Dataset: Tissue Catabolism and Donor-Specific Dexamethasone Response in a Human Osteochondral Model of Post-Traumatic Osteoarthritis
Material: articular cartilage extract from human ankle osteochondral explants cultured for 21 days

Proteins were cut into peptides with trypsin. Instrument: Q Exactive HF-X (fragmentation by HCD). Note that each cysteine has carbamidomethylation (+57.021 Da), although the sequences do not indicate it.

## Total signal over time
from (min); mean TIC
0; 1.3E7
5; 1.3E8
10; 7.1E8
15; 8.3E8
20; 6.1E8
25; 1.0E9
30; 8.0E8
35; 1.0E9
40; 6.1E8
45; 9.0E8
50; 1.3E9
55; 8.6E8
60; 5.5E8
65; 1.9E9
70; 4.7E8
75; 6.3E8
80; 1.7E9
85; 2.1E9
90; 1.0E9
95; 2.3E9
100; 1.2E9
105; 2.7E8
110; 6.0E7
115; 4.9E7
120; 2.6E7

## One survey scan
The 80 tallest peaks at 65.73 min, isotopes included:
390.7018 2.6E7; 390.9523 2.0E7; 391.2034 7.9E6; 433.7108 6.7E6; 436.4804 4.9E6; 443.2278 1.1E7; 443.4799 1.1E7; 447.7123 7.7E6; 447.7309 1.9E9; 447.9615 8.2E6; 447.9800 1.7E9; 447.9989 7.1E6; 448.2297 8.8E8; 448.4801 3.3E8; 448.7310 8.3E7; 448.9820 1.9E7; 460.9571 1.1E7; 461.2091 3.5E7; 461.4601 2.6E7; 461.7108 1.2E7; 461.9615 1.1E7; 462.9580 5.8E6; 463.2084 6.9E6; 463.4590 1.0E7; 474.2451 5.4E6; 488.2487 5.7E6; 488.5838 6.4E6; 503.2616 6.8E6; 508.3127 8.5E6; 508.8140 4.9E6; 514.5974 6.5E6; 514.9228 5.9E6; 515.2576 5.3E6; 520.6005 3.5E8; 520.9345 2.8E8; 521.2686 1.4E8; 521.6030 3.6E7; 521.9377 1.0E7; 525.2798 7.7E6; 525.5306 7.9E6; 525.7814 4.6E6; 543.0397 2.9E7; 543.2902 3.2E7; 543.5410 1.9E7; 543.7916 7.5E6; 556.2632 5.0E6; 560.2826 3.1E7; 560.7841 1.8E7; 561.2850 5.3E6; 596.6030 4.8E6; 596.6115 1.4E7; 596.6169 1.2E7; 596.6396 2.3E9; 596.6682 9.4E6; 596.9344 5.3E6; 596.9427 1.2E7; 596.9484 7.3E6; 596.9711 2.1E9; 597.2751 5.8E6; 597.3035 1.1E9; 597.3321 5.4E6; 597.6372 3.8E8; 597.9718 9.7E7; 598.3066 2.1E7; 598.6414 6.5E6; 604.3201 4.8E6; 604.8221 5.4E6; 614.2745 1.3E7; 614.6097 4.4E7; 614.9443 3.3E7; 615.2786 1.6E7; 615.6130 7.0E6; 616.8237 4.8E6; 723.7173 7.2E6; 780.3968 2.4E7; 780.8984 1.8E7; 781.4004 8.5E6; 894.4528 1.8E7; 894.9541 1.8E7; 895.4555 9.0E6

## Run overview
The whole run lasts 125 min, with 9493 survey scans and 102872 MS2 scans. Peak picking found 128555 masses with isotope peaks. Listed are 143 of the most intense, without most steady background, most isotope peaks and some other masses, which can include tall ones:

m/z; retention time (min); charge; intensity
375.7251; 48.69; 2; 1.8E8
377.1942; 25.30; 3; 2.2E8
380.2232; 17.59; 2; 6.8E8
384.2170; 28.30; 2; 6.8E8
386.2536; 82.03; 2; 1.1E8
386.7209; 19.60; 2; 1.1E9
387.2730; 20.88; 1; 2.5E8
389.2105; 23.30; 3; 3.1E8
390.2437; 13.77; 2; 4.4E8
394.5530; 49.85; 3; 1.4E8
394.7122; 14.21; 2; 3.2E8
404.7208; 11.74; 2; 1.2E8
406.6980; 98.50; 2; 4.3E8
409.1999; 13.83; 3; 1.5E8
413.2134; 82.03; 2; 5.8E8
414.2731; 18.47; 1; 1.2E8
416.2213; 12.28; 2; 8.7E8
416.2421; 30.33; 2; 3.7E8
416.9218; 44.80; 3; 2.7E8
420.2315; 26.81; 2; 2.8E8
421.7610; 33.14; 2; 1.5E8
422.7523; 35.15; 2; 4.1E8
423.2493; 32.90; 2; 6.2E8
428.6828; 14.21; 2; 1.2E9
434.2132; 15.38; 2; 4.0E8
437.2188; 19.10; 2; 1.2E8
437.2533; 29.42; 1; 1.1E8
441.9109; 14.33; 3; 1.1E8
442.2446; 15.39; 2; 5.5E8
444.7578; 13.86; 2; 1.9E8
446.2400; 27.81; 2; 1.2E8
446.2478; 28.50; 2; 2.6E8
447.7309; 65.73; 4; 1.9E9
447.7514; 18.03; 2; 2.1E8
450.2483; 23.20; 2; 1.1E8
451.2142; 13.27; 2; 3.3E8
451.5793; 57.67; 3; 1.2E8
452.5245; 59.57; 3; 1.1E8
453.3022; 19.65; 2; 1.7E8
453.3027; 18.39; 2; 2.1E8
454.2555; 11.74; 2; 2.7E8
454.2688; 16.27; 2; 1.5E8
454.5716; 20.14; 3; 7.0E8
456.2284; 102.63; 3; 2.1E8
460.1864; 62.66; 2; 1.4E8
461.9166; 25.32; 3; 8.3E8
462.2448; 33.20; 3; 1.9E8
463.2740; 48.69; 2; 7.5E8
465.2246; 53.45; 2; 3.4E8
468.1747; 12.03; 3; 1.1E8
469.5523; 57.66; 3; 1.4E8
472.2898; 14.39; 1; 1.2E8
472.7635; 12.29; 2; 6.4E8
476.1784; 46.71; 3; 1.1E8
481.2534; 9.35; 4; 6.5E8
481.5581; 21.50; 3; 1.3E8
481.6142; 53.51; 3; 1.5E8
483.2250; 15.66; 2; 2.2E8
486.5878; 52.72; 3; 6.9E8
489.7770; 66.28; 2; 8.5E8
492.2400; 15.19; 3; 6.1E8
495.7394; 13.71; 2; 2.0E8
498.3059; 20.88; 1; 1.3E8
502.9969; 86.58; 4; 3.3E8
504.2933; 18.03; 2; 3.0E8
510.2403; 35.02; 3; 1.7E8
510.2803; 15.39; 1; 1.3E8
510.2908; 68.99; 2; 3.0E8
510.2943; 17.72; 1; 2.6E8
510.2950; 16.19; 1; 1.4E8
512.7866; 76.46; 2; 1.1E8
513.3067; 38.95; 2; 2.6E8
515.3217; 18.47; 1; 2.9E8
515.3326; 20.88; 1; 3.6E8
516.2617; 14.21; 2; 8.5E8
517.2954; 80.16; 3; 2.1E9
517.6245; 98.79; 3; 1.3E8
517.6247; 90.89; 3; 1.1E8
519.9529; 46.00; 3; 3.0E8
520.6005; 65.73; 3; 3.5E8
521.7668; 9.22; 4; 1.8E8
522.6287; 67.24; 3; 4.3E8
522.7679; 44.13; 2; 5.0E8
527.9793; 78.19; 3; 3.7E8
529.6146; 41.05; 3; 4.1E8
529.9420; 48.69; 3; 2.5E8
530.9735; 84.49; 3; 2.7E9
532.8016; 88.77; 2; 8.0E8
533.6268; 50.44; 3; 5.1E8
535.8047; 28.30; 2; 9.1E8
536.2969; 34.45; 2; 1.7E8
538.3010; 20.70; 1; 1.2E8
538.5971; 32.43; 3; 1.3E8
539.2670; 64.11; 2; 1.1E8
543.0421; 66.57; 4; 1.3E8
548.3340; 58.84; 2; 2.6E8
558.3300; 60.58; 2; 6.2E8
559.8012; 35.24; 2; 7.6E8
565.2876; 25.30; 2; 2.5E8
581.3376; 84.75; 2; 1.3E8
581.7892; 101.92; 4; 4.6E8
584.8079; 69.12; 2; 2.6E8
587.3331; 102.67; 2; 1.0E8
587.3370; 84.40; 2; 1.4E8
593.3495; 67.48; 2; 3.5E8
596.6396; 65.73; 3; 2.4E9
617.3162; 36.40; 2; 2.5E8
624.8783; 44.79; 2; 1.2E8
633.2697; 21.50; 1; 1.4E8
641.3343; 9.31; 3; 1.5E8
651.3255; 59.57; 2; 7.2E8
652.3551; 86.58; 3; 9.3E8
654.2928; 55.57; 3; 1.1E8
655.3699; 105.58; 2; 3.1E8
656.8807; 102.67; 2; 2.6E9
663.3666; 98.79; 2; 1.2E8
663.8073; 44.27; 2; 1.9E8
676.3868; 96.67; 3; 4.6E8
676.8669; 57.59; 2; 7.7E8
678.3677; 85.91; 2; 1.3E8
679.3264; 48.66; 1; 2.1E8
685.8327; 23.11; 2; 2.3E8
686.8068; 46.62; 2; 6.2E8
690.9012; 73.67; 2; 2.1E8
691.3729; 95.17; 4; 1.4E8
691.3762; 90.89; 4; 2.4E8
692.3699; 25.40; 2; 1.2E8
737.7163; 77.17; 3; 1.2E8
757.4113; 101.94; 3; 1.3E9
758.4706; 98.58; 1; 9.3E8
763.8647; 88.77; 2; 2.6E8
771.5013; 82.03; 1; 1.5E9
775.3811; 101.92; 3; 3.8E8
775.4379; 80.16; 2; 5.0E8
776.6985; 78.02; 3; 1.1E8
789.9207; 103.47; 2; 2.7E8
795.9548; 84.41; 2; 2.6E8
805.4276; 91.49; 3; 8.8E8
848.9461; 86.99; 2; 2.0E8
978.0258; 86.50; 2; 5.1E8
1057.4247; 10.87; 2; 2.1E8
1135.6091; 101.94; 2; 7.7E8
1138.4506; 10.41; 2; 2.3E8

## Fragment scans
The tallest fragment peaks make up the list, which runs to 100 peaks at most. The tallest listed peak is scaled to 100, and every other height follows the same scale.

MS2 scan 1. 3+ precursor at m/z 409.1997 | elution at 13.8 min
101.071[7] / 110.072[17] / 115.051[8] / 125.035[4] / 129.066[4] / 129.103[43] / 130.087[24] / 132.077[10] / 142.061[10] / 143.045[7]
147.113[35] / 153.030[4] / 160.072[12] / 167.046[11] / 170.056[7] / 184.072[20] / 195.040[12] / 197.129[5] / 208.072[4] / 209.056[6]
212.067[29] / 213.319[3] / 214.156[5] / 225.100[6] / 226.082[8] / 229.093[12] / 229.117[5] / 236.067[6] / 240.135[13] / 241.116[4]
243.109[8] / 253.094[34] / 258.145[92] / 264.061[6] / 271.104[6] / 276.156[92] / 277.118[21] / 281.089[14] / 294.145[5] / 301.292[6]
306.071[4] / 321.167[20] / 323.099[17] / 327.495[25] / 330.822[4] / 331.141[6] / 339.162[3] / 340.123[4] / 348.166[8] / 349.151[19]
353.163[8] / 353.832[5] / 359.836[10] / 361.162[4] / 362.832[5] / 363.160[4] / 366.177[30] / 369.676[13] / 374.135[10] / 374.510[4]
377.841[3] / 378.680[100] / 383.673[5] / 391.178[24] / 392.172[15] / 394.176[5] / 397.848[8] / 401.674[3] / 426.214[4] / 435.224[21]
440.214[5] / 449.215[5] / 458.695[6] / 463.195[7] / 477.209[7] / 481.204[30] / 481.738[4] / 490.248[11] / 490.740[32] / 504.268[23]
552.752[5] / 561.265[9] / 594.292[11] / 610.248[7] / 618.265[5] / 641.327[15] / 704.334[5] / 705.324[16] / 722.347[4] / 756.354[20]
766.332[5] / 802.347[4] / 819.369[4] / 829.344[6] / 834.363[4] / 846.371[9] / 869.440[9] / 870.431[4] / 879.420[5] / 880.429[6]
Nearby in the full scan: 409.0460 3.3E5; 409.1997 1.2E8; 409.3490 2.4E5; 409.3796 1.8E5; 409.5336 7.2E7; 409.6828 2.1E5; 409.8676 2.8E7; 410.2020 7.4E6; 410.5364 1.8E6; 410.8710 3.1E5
Fragment annotation:
y1 +K: 147.113
y2 +E: 276.156
y4 +ID: 504.268
y5 +H: 641.327
y5++: 321.167
y6 +D: 756.354
y6++: 378.680
y7 +I: 869.440
y7++: 435.224
b2 +NN: 229.093
y1-H2O: 129.103
y1-NH3: 130.087
y2-H2O: 258.145
y6-H2O++: 369.676
y7-H2O++: 426.214
y8-H2O++: 490.248
y8-NH3++: 490.740
b2-NH3: 212.067
b3-NH3: 340.123
internal DH-CO: 225.100
internal ID: 229.117
internal NQ: 243.109
internal DH: 253.094
internal IDH: 366.177
internal DHID: 481.204
immonium Q: 101.071
immonium H: 110.072
Possible sequences:
#1 NNQIDHIDEK 99%

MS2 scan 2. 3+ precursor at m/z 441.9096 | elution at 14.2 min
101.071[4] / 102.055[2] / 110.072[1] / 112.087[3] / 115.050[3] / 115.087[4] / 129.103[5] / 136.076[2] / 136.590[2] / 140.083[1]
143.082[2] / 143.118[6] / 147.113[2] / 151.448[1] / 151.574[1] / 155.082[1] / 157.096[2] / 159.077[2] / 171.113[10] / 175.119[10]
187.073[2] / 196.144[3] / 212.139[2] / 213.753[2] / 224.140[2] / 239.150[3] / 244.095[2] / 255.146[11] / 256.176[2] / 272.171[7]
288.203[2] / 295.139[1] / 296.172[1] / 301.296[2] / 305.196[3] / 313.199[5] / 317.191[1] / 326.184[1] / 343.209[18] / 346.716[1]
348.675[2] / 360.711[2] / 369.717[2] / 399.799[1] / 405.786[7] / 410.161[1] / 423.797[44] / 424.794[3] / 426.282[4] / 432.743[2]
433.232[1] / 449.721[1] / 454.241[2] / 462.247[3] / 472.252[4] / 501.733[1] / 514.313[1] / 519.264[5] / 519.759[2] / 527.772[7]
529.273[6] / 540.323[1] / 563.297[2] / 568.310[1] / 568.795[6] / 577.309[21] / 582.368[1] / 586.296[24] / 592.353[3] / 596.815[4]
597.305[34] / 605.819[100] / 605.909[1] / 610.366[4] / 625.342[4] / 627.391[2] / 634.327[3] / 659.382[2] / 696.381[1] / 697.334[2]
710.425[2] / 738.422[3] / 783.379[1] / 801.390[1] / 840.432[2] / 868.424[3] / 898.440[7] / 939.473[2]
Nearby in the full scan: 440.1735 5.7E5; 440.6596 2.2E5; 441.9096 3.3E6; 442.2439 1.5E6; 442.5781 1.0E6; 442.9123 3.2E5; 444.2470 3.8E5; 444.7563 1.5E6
Fragment annotation:
y1 +R: 175.119
y2 +P: 272.171
y2++: 136.590
y3 +A: 343.209
y4 +E: 472.252
y5 +G: 529.273
y6 +G: 586.296
y8 +SQ: 801.390
y9 +P: 898.440
y9++: 449.721
y10++ +R: 527.772
y11++ +V: 577.309
y12++ +G: 605.819
b2 +LG: 171.113
b4 +VR: 426.282
b6 +PS: 610.366
b7 +Q: 738.422
b7++: 369.717
y2-NH3: 255.146
y3-NH3: 326.184
y4-H2O: 454.241
y7-NH3: 697.334
y7-H2O++: 348.675
y8-H2O: 783.379
y10-NH3++: 519.264
y11-NH3++: 568.795
y12-H2O++: 596.815
y12-NH3++: 597.305
b6-H2O: 592.353
b7-H2O++: 360.711
a2: 143.118
internal GG: 115.050
internal GV-CO: 129.103
internal GV: 157.096
internal GE-CO: 159.077
internal GE: 187.073
internal GGE: 244.095
internal VR: 256.176
internal GVR: 313.199
immonium Q: 101.071
immonium E: 102.055
immonium R-NH3: 112.087
Possible sequences:
#1 LGVRPSQGGEAPR 90%

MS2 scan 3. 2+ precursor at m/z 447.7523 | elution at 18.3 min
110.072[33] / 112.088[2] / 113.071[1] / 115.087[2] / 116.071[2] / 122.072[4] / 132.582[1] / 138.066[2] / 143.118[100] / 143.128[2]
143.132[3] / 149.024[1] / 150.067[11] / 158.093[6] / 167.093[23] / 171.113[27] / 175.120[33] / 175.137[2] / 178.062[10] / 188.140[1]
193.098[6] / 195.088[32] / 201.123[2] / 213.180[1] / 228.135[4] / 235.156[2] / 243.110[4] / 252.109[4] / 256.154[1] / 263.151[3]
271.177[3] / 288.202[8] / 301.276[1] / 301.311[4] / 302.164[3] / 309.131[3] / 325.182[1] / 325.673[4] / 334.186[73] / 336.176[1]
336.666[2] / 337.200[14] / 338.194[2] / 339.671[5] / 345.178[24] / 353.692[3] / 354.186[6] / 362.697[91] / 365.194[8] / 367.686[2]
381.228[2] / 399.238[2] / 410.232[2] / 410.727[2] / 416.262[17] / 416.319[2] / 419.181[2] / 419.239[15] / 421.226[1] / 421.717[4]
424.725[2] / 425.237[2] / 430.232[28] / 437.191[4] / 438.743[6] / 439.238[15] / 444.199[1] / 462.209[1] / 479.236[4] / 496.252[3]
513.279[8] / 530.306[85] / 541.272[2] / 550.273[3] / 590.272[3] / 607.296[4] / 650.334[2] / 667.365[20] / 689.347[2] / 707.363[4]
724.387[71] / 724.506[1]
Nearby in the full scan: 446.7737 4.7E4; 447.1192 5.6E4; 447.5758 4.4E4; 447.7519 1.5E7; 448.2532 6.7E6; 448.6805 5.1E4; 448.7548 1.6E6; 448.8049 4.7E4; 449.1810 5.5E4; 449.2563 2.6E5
Fragment annotation:
y1 +R: 175.120
y2 +I: 288.202
y3 +Q: 416.262
y4 +N: 530.306
y5 +H: 667.365
y5++: 334.186
y6 +G: 724.387
y6++: 362.697
y7++ +L: 419.239
b2 +GL: 171.113
b3 +G: 228.135
b4 +H: 365.194
b5 +N: 479.236
b6 +Q: 607.296
y1-NH3: 158.093
y2-NH3: 271.177
y3-NH3: 399.238
y4-NH3: 513.279
y5-NH3: 650.334
y5-NH3++: 325.673
y6-NH3: 707.363
y6-NH3++: 354.186
y7-NH3++: 410.727
b5-NH3: 462.209
b6-NH3: 590.272
a2: 143.118
a4: 337.200
precursor-H2O++: 438.743
precursor-NH3++: 439.238
internal GH-CO: 167.093
internal GH: 195.088
internal NQ: 243.110
internal HN: 252.109
internal GHN: 309.131
internal GHNQ: 437.191
immonium H: 110.072
immonium R-NH3: 112.088
Possible sequences:
#1 GLGHNQIR 99%

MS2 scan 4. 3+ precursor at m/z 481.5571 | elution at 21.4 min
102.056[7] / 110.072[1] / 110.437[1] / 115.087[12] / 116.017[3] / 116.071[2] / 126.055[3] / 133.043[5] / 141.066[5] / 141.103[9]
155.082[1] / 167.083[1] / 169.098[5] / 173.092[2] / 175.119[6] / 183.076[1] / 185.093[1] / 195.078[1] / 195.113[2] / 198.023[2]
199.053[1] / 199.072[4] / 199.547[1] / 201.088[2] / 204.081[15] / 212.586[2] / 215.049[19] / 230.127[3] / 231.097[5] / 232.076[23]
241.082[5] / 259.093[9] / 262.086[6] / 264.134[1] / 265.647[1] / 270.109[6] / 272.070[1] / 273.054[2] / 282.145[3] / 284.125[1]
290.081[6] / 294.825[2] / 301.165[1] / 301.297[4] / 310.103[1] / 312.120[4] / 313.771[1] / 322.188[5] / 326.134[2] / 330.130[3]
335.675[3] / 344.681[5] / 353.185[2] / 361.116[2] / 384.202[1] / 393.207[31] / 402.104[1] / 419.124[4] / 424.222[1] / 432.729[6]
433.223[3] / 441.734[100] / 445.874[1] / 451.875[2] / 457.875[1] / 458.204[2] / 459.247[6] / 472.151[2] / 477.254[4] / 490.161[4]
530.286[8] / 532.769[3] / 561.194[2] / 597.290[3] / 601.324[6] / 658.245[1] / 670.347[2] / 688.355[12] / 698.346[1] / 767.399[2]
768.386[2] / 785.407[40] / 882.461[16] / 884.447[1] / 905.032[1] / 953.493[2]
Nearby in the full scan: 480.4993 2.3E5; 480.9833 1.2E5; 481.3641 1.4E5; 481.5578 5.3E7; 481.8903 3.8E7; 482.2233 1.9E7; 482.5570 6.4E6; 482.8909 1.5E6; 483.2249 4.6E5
Fragment annotation:
y1 +R: 175.119
y2 +F: 322.188
y3 +H: 459.247
y3++: 230.127
y4 +A: 530.286
y4++: 265.647
y5 +A: 601.324
y5++: 301.165
y6 +S: 688.355
y6++: 344.681
y7 +P: 785.407
y7++: 393.207
y8 +P: 882.461
y8++: 441.734
y9 +A: 953.493
y9++: 477.254
y12+++ +CEE: 457.875
b2 +AC: 232.076
b3 +E: 361.116
b4 +E: 490.161
b5 +A: 561.194
y6-H2O: 670.347
y6-H2O++: 335.675
y7-H2O: 767.399
y7-NH3: 768.386
y7-H2O++: 384.202
y8-H2O++: 432.729
y8-NH3++: 433.223
y10-H2O++: 532.769
y11-H2O++: 597.290
b4-H2O: 472.151
a2: 204.081
internal AP-CO: 141.103
internal PS-H2O: 167.083
internal AP: 169.098
internal EA-CO: 173.092
internal EA-H2O: 183.076
internal PS: 185.093
internal PP: 195.113
internal EA: 201.088
internal EE-CO: 231.097
internal EE-H2O: 241.082
internal EE: 259.093
internal CE-CO: 262.086
internal PPS-H2O: 264.134
internal CE-H2O: 272.070
internal PPS: 282.145
internal CE: 290.081
internal EEA-H2O: 312.120
internal EEA: 330.130
internal APPS: 353.185
internal CEE: 419.124
internal PPSAA: 424.222
immonium E: 102.056
immonium H: 110.072
immonium C(cam): 133.043
Possible sequences:
#1 ACEEAPPSAAHFR 99%

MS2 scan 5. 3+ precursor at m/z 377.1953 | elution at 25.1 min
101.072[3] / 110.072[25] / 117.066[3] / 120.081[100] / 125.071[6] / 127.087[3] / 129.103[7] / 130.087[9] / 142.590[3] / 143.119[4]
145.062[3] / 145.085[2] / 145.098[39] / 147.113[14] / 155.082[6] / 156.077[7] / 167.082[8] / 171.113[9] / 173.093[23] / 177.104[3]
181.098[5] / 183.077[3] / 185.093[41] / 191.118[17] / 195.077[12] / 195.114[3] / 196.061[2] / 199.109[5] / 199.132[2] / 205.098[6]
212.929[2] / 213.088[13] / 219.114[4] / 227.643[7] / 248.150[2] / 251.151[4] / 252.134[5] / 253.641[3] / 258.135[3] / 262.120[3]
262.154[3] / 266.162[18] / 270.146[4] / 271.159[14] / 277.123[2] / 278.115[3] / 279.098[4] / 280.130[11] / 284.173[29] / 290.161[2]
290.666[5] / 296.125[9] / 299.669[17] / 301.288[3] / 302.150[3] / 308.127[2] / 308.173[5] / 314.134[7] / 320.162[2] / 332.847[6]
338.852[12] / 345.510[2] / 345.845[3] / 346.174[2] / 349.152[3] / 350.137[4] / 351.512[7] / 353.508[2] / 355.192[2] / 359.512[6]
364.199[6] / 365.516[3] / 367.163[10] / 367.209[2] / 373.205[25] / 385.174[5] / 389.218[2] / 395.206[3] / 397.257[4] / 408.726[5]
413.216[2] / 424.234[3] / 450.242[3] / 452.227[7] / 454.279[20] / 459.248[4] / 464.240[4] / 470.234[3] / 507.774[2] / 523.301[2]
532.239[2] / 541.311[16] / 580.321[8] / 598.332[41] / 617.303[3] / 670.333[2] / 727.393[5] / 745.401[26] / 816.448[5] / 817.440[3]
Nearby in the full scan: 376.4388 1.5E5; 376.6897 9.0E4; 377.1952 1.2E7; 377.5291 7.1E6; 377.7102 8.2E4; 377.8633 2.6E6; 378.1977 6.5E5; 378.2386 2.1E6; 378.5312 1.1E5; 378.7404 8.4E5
Fragment annotation:
y1 +K: 147.113
y2 +H: 284.173
y2++: 142.590
y3 +I: 397.257
y3++: 199.132
y4 +G: 454.279
y4++: 227.643
y5 +S: 541.311
y5++: 271.159
y6 +G: 598.332
y6++: 299.669
y7 +F: 745.401
y7++: 373.205
y8++ +A: 408.726
y9++ +T: 459.248
y10++ +P: 507.774
y10+++: 338.852
b2 +DP: 213.088
b3 +T: 314.134
b4 +A: 385.174
b5 +F: 532.239
y1-H2O: 129.103
y1-NH3: 130.087
y2-H2O: 266.162
y5-H2O: 523.301
y5-H2O++: 262.154
y6-H2O: 580.321
y6-H2O++: 290.666
y7-H2O: 727.393
y7-H2O++: 364.199
y9-H2O++: 450.242
b2-H2O: 195.077
b3-H2O: 296.125
b4-H2O: 367.163
a2: 185.093
internal GS-CO: 117.066
internal GI-CO: 143.119
internal GS: 145.062
internal TA-CO: 145.098
internal TA-H2O: 155.082
internal GI: 171.113
internal TA: 173.093
internal FG-CO: 177.104
internal PT-H2O: 181.098
internal AF-CO: 191.118
internal PT: 199.109
internal FG: 205.098
internal AF: 219.114
internal IH: 251.151
internal PTA-H2O: 252.134
internal PTA: 270.146
internal TAF-H2O: 302.150
internal GIH: 308.173
internal TAF: 320.162
internal FGSG: 349.152
internal SGIH: 395.206
immonium H: 110.072
immonium F: 120.081
Possible sequences:
#1 DPTAFGSGIHK 99%

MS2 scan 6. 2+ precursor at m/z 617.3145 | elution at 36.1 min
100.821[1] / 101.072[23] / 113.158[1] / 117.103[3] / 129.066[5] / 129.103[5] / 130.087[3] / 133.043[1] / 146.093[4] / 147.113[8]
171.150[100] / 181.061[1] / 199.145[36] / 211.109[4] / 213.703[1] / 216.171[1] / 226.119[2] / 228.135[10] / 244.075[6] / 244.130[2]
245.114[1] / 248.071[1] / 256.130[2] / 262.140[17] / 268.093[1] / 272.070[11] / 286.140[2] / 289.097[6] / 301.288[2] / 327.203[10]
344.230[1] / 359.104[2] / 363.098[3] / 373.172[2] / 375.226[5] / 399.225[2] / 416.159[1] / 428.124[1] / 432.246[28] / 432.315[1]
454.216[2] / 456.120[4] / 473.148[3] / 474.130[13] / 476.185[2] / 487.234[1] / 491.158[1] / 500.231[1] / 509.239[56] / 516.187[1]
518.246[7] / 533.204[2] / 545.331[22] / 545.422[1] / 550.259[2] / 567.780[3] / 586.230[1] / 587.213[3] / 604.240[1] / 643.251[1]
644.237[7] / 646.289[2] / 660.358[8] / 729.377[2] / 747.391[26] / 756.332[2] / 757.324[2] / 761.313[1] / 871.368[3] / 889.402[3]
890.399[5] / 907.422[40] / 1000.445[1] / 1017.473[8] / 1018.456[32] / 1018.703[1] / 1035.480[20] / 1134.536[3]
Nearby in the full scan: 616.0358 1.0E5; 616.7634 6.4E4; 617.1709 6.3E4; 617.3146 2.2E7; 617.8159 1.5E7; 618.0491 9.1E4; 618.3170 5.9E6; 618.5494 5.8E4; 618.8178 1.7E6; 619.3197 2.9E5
Fragment annotation:
y1 +K: 147.113
y2 +D: 262.140
y3 +L: 375.226
y4 +G: 432.246
y5 +L: 545.331
y6 +D: 660.358
y7 +S: 747.391
y8 +C: 907.422
y8++: 454.216
y9 +Q: 1035.480
y9++: 518.246
y10++ +V: 567.780
b2 +VV: 199.145
b3 +Q: 327.203
b4 +C: 487.234
y1-H2O: 129.103
y1-NH3: 130.087
y2-H2O: 244.130
y2-NH3: 245.114
y7-H2O: 729.377
y8-NH3: 890.399
y9-H2O: 1017.473
y9-NH3: 1018.456
y9-H2O++: 509.239
a2: 171.150
internal VQ: 228.135
internal CS: 248.071
internal DLG: 286.140
internal QC: 289.097
internal CSD: 363.098
internal SDLG: 373.172
internal DLGL: 399.225
internal CSDL: 476.185
internal QCSD: 491.158
immonium Q: 101.072
immonium C(cam): 133.043
Possible sequences:
#1 VVQCSDLGLDK 99%

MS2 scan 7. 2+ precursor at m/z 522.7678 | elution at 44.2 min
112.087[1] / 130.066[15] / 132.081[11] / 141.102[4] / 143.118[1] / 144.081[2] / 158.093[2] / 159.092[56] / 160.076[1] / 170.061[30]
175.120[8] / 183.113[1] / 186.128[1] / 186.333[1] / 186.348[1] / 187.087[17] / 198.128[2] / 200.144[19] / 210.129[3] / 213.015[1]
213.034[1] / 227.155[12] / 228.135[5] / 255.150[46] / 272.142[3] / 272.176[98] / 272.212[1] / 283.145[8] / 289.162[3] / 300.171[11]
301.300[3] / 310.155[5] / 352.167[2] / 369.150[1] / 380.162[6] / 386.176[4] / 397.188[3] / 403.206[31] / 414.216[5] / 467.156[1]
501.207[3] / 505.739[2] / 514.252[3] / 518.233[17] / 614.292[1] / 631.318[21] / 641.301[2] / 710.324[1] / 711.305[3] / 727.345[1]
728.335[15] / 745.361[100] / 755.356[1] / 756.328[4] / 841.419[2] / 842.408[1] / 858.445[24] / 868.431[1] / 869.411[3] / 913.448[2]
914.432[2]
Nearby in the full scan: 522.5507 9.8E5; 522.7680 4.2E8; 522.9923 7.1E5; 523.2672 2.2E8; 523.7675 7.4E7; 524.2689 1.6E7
Fragment annotation:
y1 +R: 175.120
y2 +N: 289.162
y3 +N: 403.206
y4 +D: 518.233
y5 +L: 631.318
y6 +N: 745.361
y7 +I: 858.445
b2 +WI: 300.171
b3 +N: 414.216
y1-NH3: 158.093
y3-NH3: 386.176
y4-NH3: 501.207
y5-NH3: 614.292
y6-H2O: 727.345
y6-NH3: 728.335
y7-NH3: 841.419
b3-NH3: 397.188
a2: 272.176
precursor-NH3++: 514.252
internal IN: 228.135
immonium R-NH3: 112.087
immonium W: 159.092
Possible sequences:
#1 WINLDNNR 99%

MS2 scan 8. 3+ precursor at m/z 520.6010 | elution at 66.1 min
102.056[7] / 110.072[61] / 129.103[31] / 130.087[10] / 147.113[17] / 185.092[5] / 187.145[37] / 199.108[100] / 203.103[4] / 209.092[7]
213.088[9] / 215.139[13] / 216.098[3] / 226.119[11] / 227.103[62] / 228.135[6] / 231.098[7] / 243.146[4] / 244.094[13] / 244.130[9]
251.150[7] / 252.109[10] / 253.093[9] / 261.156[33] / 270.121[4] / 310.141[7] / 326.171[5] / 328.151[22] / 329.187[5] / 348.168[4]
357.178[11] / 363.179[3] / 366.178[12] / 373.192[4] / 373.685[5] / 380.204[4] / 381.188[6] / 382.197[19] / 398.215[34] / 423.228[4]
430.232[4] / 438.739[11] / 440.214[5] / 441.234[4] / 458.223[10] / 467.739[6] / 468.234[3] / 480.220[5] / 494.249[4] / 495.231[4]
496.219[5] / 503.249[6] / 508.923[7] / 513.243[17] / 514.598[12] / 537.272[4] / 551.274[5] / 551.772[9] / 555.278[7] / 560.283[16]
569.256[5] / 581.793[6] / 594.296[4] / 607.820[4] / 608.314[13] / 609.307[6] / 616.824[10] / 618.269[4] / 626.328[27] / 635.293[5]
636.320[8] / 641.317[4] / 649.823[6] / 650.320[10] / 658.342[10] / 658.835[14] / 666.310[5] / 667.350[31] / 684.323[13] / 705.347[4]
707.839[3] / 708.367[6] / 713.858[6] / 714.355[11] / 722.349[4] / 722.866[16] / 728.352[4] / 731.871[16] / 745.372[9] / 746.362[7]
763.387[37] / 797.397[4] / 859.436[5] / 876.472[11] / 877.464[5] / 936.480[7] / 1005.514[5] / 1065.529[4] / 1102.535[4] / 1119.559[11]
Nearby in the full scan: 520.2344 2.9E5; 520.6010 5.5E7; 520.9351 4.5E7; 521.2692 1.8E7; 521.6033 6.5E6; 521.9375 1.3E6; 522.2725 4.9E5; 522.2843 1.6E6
Fragment annotation:
y1 +K: 147.113
y9: 1005.514
y9++: 503.249
y10 +N: 1119.559
y10++: 560.283
y11++ +L: 616.824
y12++ +T: 667.350
b2 +EP: 227.103
b3 +T: 328.151
b4 +L: 441.234
b5 +N: 555.278
y1-H2O: 129.103
y1-NH3: 130.087
y4-H2O++: 231.098
y9-H2O++: 494.249
y10-NH3: 1102.535
y10-H2O++: 551.274
y10-NH3++: 551.772
y11-H2O++: 607.820
y11-NH3++: 608.314
y12-H2O++: 658.342
y12-NH3++: 658.835
b2-H2O: 209.092
b3-H2O: 310.141
b4-H2O: 423.228
b5-H2O: 537.272
a1: 102.056
a2: 199.108
precursor-H2O+++: 514.598
Possible sequences:
#1 EPTLNKVLDACDGK 85%
#2 anything else 15%

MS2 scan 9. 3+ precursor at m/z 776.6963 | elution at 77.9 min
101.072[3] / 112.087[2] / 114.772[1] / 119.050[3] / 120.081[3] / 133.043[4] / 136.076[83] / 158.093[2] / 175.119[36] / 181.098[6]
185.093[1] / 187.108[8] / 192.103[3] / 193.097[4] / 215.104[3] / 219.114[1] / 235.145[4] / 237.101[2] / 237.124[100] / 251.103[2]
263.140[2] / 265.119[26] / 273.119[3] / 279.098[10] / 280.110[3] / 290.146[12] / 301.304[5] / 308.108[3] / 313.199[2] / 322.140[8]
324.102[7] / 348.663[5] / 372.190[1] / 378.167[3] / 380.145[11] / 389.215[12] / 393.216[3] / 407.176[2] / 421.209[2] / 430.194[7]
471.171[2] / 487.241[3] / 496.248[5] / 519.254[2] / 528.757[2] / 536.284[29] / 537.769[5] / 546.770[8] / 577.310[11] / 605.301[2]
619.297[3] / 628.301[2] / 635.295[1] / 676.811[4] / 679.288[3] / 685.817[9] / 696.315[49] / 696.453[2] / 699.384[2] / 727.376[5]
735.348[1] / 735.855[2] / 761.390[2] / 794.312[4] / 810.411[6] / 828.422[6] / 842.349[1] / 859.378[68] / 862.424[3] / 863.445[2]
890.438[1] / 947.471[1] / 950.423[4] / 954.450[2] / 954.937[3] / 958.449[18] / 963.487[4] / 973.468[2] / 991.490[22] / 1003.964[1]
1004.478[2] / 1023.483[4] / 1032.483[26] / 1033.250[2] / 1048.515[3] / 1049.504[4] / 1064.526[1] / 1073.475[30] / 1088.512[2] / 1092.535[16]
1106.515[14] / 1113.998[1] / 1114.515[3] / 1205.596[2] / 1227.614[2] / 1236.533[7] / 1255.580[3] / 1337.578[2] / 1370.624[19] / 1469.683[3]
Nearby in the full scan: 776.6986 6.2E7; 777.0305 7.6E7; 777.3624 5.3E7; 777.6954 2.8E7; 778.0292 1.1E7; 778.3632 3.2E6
Fragment annotation:
y1 +R: 175.119
y2 +D: 290.146
y3 +V: 389.215
y4 +F: 536.284
y5 +C: 696.315
y5++: 348.663
y6 +Y: 859.378
y6++: 430.194
y7 +V: 958.449
y8 +D: 1073.475
y9 +Y: 1236.533
y10 +T: 1337.578
y16++: 1003.964
y17++ +G: 1032.483
y18++ +Y: 1113.998
b2 +TY: 265.119
b3 +G: 322.140
b4 +V: 421.209
b5 +R: 577.310
b7 +PS: 761.390
b9 +TE: 991.490
b9++: 496.248
b10 +T: 1092.535
b10++: 546.770
b11 +Y: 1255.580
b11++: 628.301
b12 +D: 1370.624
b12++: 685.817
b13 +V: 1469.683
b13++: 735.348
y1-NH3: 158.093
y2-NH3: 273.119
y3-NH3: 372.190
y4-NH3: 519.254
y5-NH3: 679.288
y6-NH3: 842.349
y17-H2O++: 1023.483
b9-H2O: 973.468
b9-H2O++: 487.241
b10-H2O++: 537.769
b11-H2O++: 619.297
b12-H2O++: 676.811
a2: 237.124
a4: 393.216
a9: 963.487
internal PS: 185.093
internal DV-CO: 187.108
internal DV: 215.104
internal VY-CO: 235.145
internal YD-CO: 251.103
internal VY: 263.140
internal YD: 279.098
internal CF-CO: 280.110
internal CF: 308.108
internal GVR: 313.199
internal YC: 324.102
internal YDV: 378.167
internal TYD: 380.145
internal CFV: 407.176
internal YCF: 471.171
immonium R-NH3: 112.087
immonium F: 120.081
immonium C(cam): 133.043
immonium Y: 136.076
b13++ M+1: 735.855
Possible sequences:
#1 TYGVRPSTETYDVYCFVDR 99%

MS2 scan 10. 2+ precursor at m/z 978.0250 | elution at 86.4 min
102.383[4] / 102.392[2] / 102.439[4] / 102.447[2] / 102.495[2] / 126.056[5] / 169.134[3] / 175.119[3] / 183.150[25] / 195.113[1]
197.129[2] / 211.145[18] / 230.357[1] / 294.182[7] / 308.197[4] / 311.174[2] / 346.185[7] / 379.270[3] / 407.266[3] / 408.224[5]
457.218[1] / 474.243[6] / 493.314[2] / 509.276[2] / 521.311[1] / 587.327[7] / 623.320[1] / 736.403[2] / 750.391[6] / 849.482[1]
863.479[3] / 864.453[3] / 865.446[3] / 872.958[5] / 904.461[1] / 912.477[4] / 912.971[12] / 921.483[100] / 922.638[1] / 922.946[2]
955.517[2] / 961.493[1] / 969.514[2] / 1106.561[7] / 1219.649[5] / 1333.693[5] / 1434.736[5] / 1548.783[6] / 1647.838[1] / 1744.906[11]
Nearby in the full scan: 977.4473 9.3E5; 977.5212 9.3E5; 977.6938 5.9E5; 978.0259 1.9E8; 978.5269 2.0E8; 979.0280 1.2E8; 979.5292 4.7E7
Fragment annotation:
y1 +R: 175.119
y3 +GN: 346.185
y4 +Q: 474.243
y5 +L: 587.327
y6 +Y: 750.391
y7 +L: 863.479
y9 +EN: 1106.561
y10 +L: 1219.649
y11 +N: 1333.693
y12 +T: 1434.736
y13 +N: 1548.783
y14 +V: 1647.838
y15 +P: 1744.906
y15++: 872.958
y16++ +P: 921.483
b2 +IP: 211.145
b3 +P: 308.197
b4 +V: 407.266
b5 +N: 521.311
b7 +TN: 736.403
b8 +L: 849.482
y4-NH3: 457.218
y16-H2O++: 912.477
y16-NH3++: 912.971
b9-NH3: 961.493
a2: 183.150
a4: 379.270
a5: 493.314
precursor-NH3++: 969.514
internal PV-CO: 169.134
internal PP: 195.113
internal PV: 197.129
internal PPV: 294.182
internal PVN: 311.174
internal PPVN: 408.224
internal PPVNT: 509.276
internal PPVNTN: 623.320
Possible sequences:
#1 IPPVNTNLENLYLQGNR 99%

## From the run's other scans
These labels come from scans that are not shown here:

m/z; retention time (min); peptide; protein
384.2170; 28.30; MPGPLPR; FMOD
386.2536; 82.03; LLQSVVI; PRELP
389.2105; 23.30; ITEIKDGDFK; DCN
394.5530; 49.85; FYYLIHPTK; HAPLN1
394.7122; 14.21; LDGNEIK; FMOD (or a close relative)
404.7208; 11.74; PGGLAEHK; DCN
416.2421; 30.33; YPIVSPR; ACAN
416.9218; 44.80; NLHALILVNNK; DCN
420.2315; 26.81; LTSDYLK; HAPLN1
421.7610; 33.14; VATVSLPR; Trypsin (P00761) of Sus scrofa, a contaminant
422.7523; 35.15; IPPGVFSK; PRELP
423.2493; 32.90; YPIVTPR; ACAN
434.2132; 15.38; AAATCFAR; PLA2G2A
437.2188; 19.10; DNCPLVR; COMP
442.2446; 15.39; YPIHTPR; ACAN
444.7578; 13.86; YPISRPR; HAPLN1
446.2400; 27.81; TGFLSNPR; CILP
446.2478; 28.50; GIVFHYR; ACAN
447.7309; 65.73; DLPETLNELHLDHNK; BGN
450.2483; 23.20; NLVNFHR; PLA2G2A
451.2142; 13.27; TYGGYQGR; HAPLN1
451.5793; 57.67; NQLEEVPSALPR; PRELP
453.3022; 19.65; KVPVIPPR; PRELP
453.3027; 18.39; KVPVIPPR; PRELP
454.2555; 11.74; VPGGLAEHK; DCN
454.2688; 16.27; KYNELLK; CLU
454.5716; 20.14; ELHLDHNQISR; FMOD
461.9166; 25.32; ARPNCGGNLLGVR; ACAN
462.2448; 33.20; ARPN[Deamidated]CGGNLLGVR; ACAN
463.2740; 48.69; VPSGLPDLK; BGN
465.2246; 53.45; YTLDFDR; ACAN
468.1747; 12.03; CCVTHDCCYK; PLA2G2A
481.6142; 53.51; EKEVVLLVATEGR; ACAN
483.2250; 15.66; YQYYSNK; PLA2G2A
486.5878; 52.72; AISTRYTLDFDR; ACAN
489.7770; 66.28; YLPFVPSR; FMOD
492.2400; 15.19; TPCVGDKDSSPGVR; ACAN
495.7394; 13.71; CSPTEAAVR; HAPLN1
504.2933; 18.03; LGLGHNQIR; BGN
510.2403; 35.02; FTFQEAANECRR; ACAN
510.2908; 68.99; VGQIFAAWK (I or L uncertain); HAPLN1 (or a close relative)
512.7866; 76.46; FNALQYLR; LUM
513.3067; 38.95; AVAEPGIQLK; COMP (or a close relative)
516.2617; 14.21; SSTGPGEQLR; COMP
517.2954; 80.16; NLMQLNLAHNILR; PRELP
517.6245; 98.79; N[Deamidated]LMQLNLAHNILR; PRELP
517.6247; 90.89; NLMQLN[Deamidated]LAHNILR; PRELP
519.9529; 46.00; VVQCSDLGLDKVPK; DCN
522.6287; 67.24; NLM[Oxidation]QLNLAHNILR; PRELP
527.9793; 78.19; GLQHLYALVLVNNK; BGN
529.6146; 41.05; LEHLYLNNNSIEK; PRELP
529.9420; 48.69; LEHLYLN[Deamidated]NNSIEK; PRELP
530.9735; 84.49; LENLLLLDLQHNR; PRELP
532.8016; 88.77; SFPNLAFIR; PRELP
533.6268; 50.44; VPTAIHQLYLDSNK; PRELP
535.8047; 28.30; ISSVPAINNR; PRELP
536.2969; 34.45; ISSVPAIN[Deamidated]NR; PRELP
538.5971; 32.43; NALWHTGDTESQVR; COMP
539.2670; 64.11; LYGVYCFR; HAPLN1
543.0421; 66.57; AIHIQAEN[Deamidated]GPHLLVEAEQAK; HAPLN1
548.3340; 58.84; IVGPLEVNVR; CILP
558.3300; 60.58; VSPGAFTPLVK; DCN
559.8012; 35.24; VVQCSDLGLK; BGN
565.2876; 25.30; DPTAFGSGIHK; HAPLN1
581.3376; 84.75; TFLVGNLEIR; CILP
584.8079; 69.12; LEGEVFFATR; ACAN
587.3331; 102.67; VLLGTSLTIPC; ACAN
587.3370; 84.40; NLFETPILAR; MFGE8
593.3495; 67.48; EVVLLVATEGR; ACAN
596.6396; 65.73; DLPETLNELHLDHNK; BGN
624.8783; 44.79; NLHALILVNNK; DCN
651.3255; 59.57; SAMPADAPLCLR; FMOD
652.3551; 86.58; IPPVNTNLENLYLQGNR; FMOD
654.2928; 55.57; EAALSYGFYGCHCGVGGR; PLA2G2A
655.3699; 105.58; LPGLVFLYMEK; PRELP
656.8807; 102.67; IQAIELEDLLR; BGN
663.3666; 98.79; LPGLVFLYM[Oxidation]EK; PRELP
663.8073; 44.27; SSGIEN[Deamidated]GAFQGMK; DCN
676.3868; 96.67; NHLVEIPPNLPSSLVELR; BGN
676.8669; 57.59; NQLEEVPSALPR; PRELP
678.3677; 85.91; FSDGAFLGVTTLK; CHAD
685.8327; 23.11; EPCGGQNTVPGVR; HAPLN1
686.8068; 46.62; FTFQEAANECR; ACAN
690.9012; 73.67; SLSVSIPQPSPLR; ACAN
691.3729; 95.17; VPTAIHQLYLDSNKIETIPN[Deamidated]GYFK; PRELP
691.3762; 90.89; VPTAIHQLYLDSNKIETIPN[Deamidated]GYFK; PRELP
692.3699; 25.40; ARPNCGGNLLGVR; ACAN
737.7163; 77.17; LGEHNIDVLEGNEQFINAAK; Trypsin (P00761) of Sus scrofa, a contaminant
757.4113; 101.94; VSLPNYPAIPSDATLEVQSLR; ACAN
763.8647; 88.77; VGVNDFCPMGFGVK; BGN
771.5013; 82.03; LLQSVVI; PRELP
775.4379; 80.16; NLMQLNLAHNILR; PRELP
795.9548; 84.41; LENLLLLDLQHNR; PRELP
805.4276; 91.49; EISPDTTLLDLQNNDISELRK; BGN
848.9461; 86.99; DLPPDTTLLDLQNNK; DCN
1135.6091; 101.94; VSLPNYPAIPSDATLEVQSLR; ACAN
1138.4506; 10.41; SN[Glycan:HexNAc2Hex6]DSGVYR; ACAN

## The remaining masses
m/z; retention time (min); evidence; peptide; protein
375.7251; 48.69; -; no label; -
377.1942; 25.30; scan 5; DPTAFGSGIHK; HAPLN1
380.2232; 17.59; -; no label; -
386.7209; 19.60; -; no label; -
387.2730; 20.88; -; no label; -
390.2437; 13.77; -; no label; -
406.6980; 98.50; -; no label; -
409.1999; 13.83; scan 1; NNQIDHIDEK; LUM
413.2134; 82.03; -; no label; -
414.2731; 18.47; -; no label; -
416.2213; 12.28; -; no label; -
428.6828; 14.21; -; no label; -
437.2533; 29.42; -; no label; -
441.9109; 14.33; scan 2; LGVRPSQGGEAPR; FN1
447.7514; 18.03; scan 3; GLGHNQIR; BGN
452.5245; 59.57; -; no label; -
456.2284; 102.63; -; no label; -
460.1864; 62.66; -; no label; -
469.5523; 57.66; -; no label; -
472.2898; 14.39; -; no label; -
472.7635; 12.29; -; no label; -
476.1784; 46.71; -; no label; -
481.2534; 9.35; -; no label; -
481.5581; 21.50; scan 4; ACEEAPPSAAHFR; CILP
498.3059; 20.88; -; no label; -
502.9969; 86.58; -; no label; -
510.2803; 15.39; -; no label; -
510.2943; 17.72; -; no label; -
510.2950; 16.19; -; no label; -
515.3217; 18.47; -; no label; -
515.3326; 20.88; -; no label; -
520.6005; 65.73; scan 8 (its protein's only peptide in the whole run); EPTLNKVLDACDGK; CFAP43 (rests on one peptide)
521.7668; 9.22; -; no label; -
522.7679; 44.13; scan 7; WINLDNNR; PRELP
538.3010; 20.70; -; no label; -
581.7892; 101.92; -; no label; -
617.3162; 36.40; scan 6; VVQCSDLGLDK; DCN
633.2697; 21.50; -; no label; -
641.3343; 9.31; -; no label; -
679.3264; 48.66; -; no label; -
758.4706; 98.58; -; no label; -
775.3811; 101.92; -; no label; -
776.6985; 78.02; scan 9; TYGVRPSTETYDVYCFVDR; ACAN
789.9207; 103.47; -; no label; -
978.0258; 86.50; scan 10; IPPVNTNLENLYLQGNR; FMOD
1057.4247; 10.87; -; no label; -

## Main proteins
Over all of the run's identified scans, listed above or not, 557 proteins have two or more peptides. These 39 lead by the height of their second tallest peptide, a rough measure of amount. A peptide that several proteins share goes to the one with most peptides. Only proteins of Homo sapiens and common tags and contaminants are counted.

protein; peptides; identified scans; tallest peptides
Biglycan (BGN, P21810); 79; 1273; 2.6E9 2.4E9 8.8E8
Prolargin (PRELP, P51888); 102; 1325; 2.7E9 2.1E9 9.1E8
Fibromodulin (FMOD, Q06828); 60; 455; 9.3E8 8.5E8 7.2E8
Aggrecan core protein (ACAN, P16112); 131; 1575; 1.3E9 8.3E8 6.9E8
Decorin (DCN, P07585); 70; 708; 6.2E8 3.1E8 3.0E8
Hyaluronan and proteoglycan link protein 1 (HAPLN1, P10915); 58; 474; 3.3E8 3.0E8 2.8E8
Cartilage oligomeric matrix protein (COMP, P49747); 74; 677; 8.5E8 2.6E8 1.3E8
Phospholipase A2, membrane associated (PLA2G2A, P14555); 18; 54; 4.0E8 2.2E8 1.1E8
Cartilage intermediate layer protein 1 (CILP, O75339); 90; 407; 2.6E8 1.3E8 1.3E8
Chondroadherin (CHAD, O15335); 26; 113; 1.5E8 1.3E8 8.0E7
Trypsin (P00761, Sus scrofa), a common contaminant; 5; 47; 1.5E8 1.2E8 7.3E7
Lumican (LUM, P51884); 24; 158; 1.5E8 1.1E8 1.0E8
Clusterin (CLU, P10909); 30; 444; 1.5E8 9.8E7 6.4E7
Lactadherin (MFGE8, Q08431); 38; 134; 1.4E8 8.6E7 6.9E7
Vimentin (VIM, P08670); 44; 281; 8.5E7 8.1E7 5.7E7
Lysozyme C (LYZ, P61626); 16; 84; 1.2E8 7.4E7 5.4E7
Fibronectin (FN1, P02751); 93; 309; 1.1E8 6.6E7 5.1E7
Mimecan (OGN, P20774); 15; 90; 1.2E8 6.6E7 6.2E7
Collagen alpha-1(II) chain (COL2A1, P02458); 38; 109; 6.8E7 6.4E7 4.9E7
Histone H2B type 1-D (H2BC5, P58876) (or a close relative); 8; 20; 7.9E7 6.0E7 4.5E7
Keratin, type I cytoskeletal 10 (KRT10, P13645), a common contaminant; 33; 113; 1.4E8 5.5E7 2.8E7
Thrombospondin-1 (THBS1, P07996); 47; 227; 5.6E7 5.3E7 4.2E7
Angiogenin (ANG, P03950); 16; 83; 5.8E7 4.8E7 2.0E7
Keratin, type II cytoskeletal 1 (KRT1, P04264), a common contaminant; 43; 162; 9.6E7 4.7E7 3.9E7
Glyceraldehyde-3-phosphate dehydrogenase (GAPDH, P04406); 18; 65; 6.8E7 3.7E7 1.7E7
Histone H2A type 1-D (H2AC7, P20671) (or a close relative); 5; 10; 3.1E7 2.7E7 2.7E7
Fibroblast growth factor-binding protein 2 (FGFBP2, Q9BYJ0); 25; 110; 4.5E7 2.4E7 1.7E7
Keratin, type I cytoskeletal 9 (KRT9, P35527), a common contaminant; 24; 62; 2.4E7 2.4E7 8.9E6
Proteoglycan 4 (PRG4, Q92954); 10; 29; 2.6E7 2.3E7 7.0E6
Pyruvate kinase PKM (PKM, P14618); 30; 82; 2.1E7 2.1E7 1.6E7
Sushi repeat-containing protein SRPX2 (SRPX2, O60687); 23; 97; 2.5E7 1.9E7 1.8E7
Histone H3.3 (H3-3A, P84243) (or a close relative); 3; 7; 2.0E7 1.9E7 1.6E7
Alpha-enolase (ENO1, P06733); 12; 36; 1.6E7 1.6E7 1.1E7
Cartilage intermediate layer protein 2 (CILP2, Q8IUL8); 31; 68; 3.2E7 1.5E7 1.0E7
Asporin (ASPN, Q9BXN1); 19; 48; 2.4E7 1.5E7 1.2E7
EGF-like repeat and discoidin I-like domain-containing protein 3 (EDIL3, O43854); 26; 65; 1.9E7 1.4E7 1.1E7
Actin, cytoplasmic 2 (ACTG1, P63261) (or a close relative); 16; 64; 1.7E7 1.4E7 1.3E7
Annexin A5 (ANXA5, P08758); 19; 68; 2.3E7 1.3E7 1.1E7
Annexin A1 (ANXA1, P04083); 17; 42; 2.0E7 1.3E7 1.0E7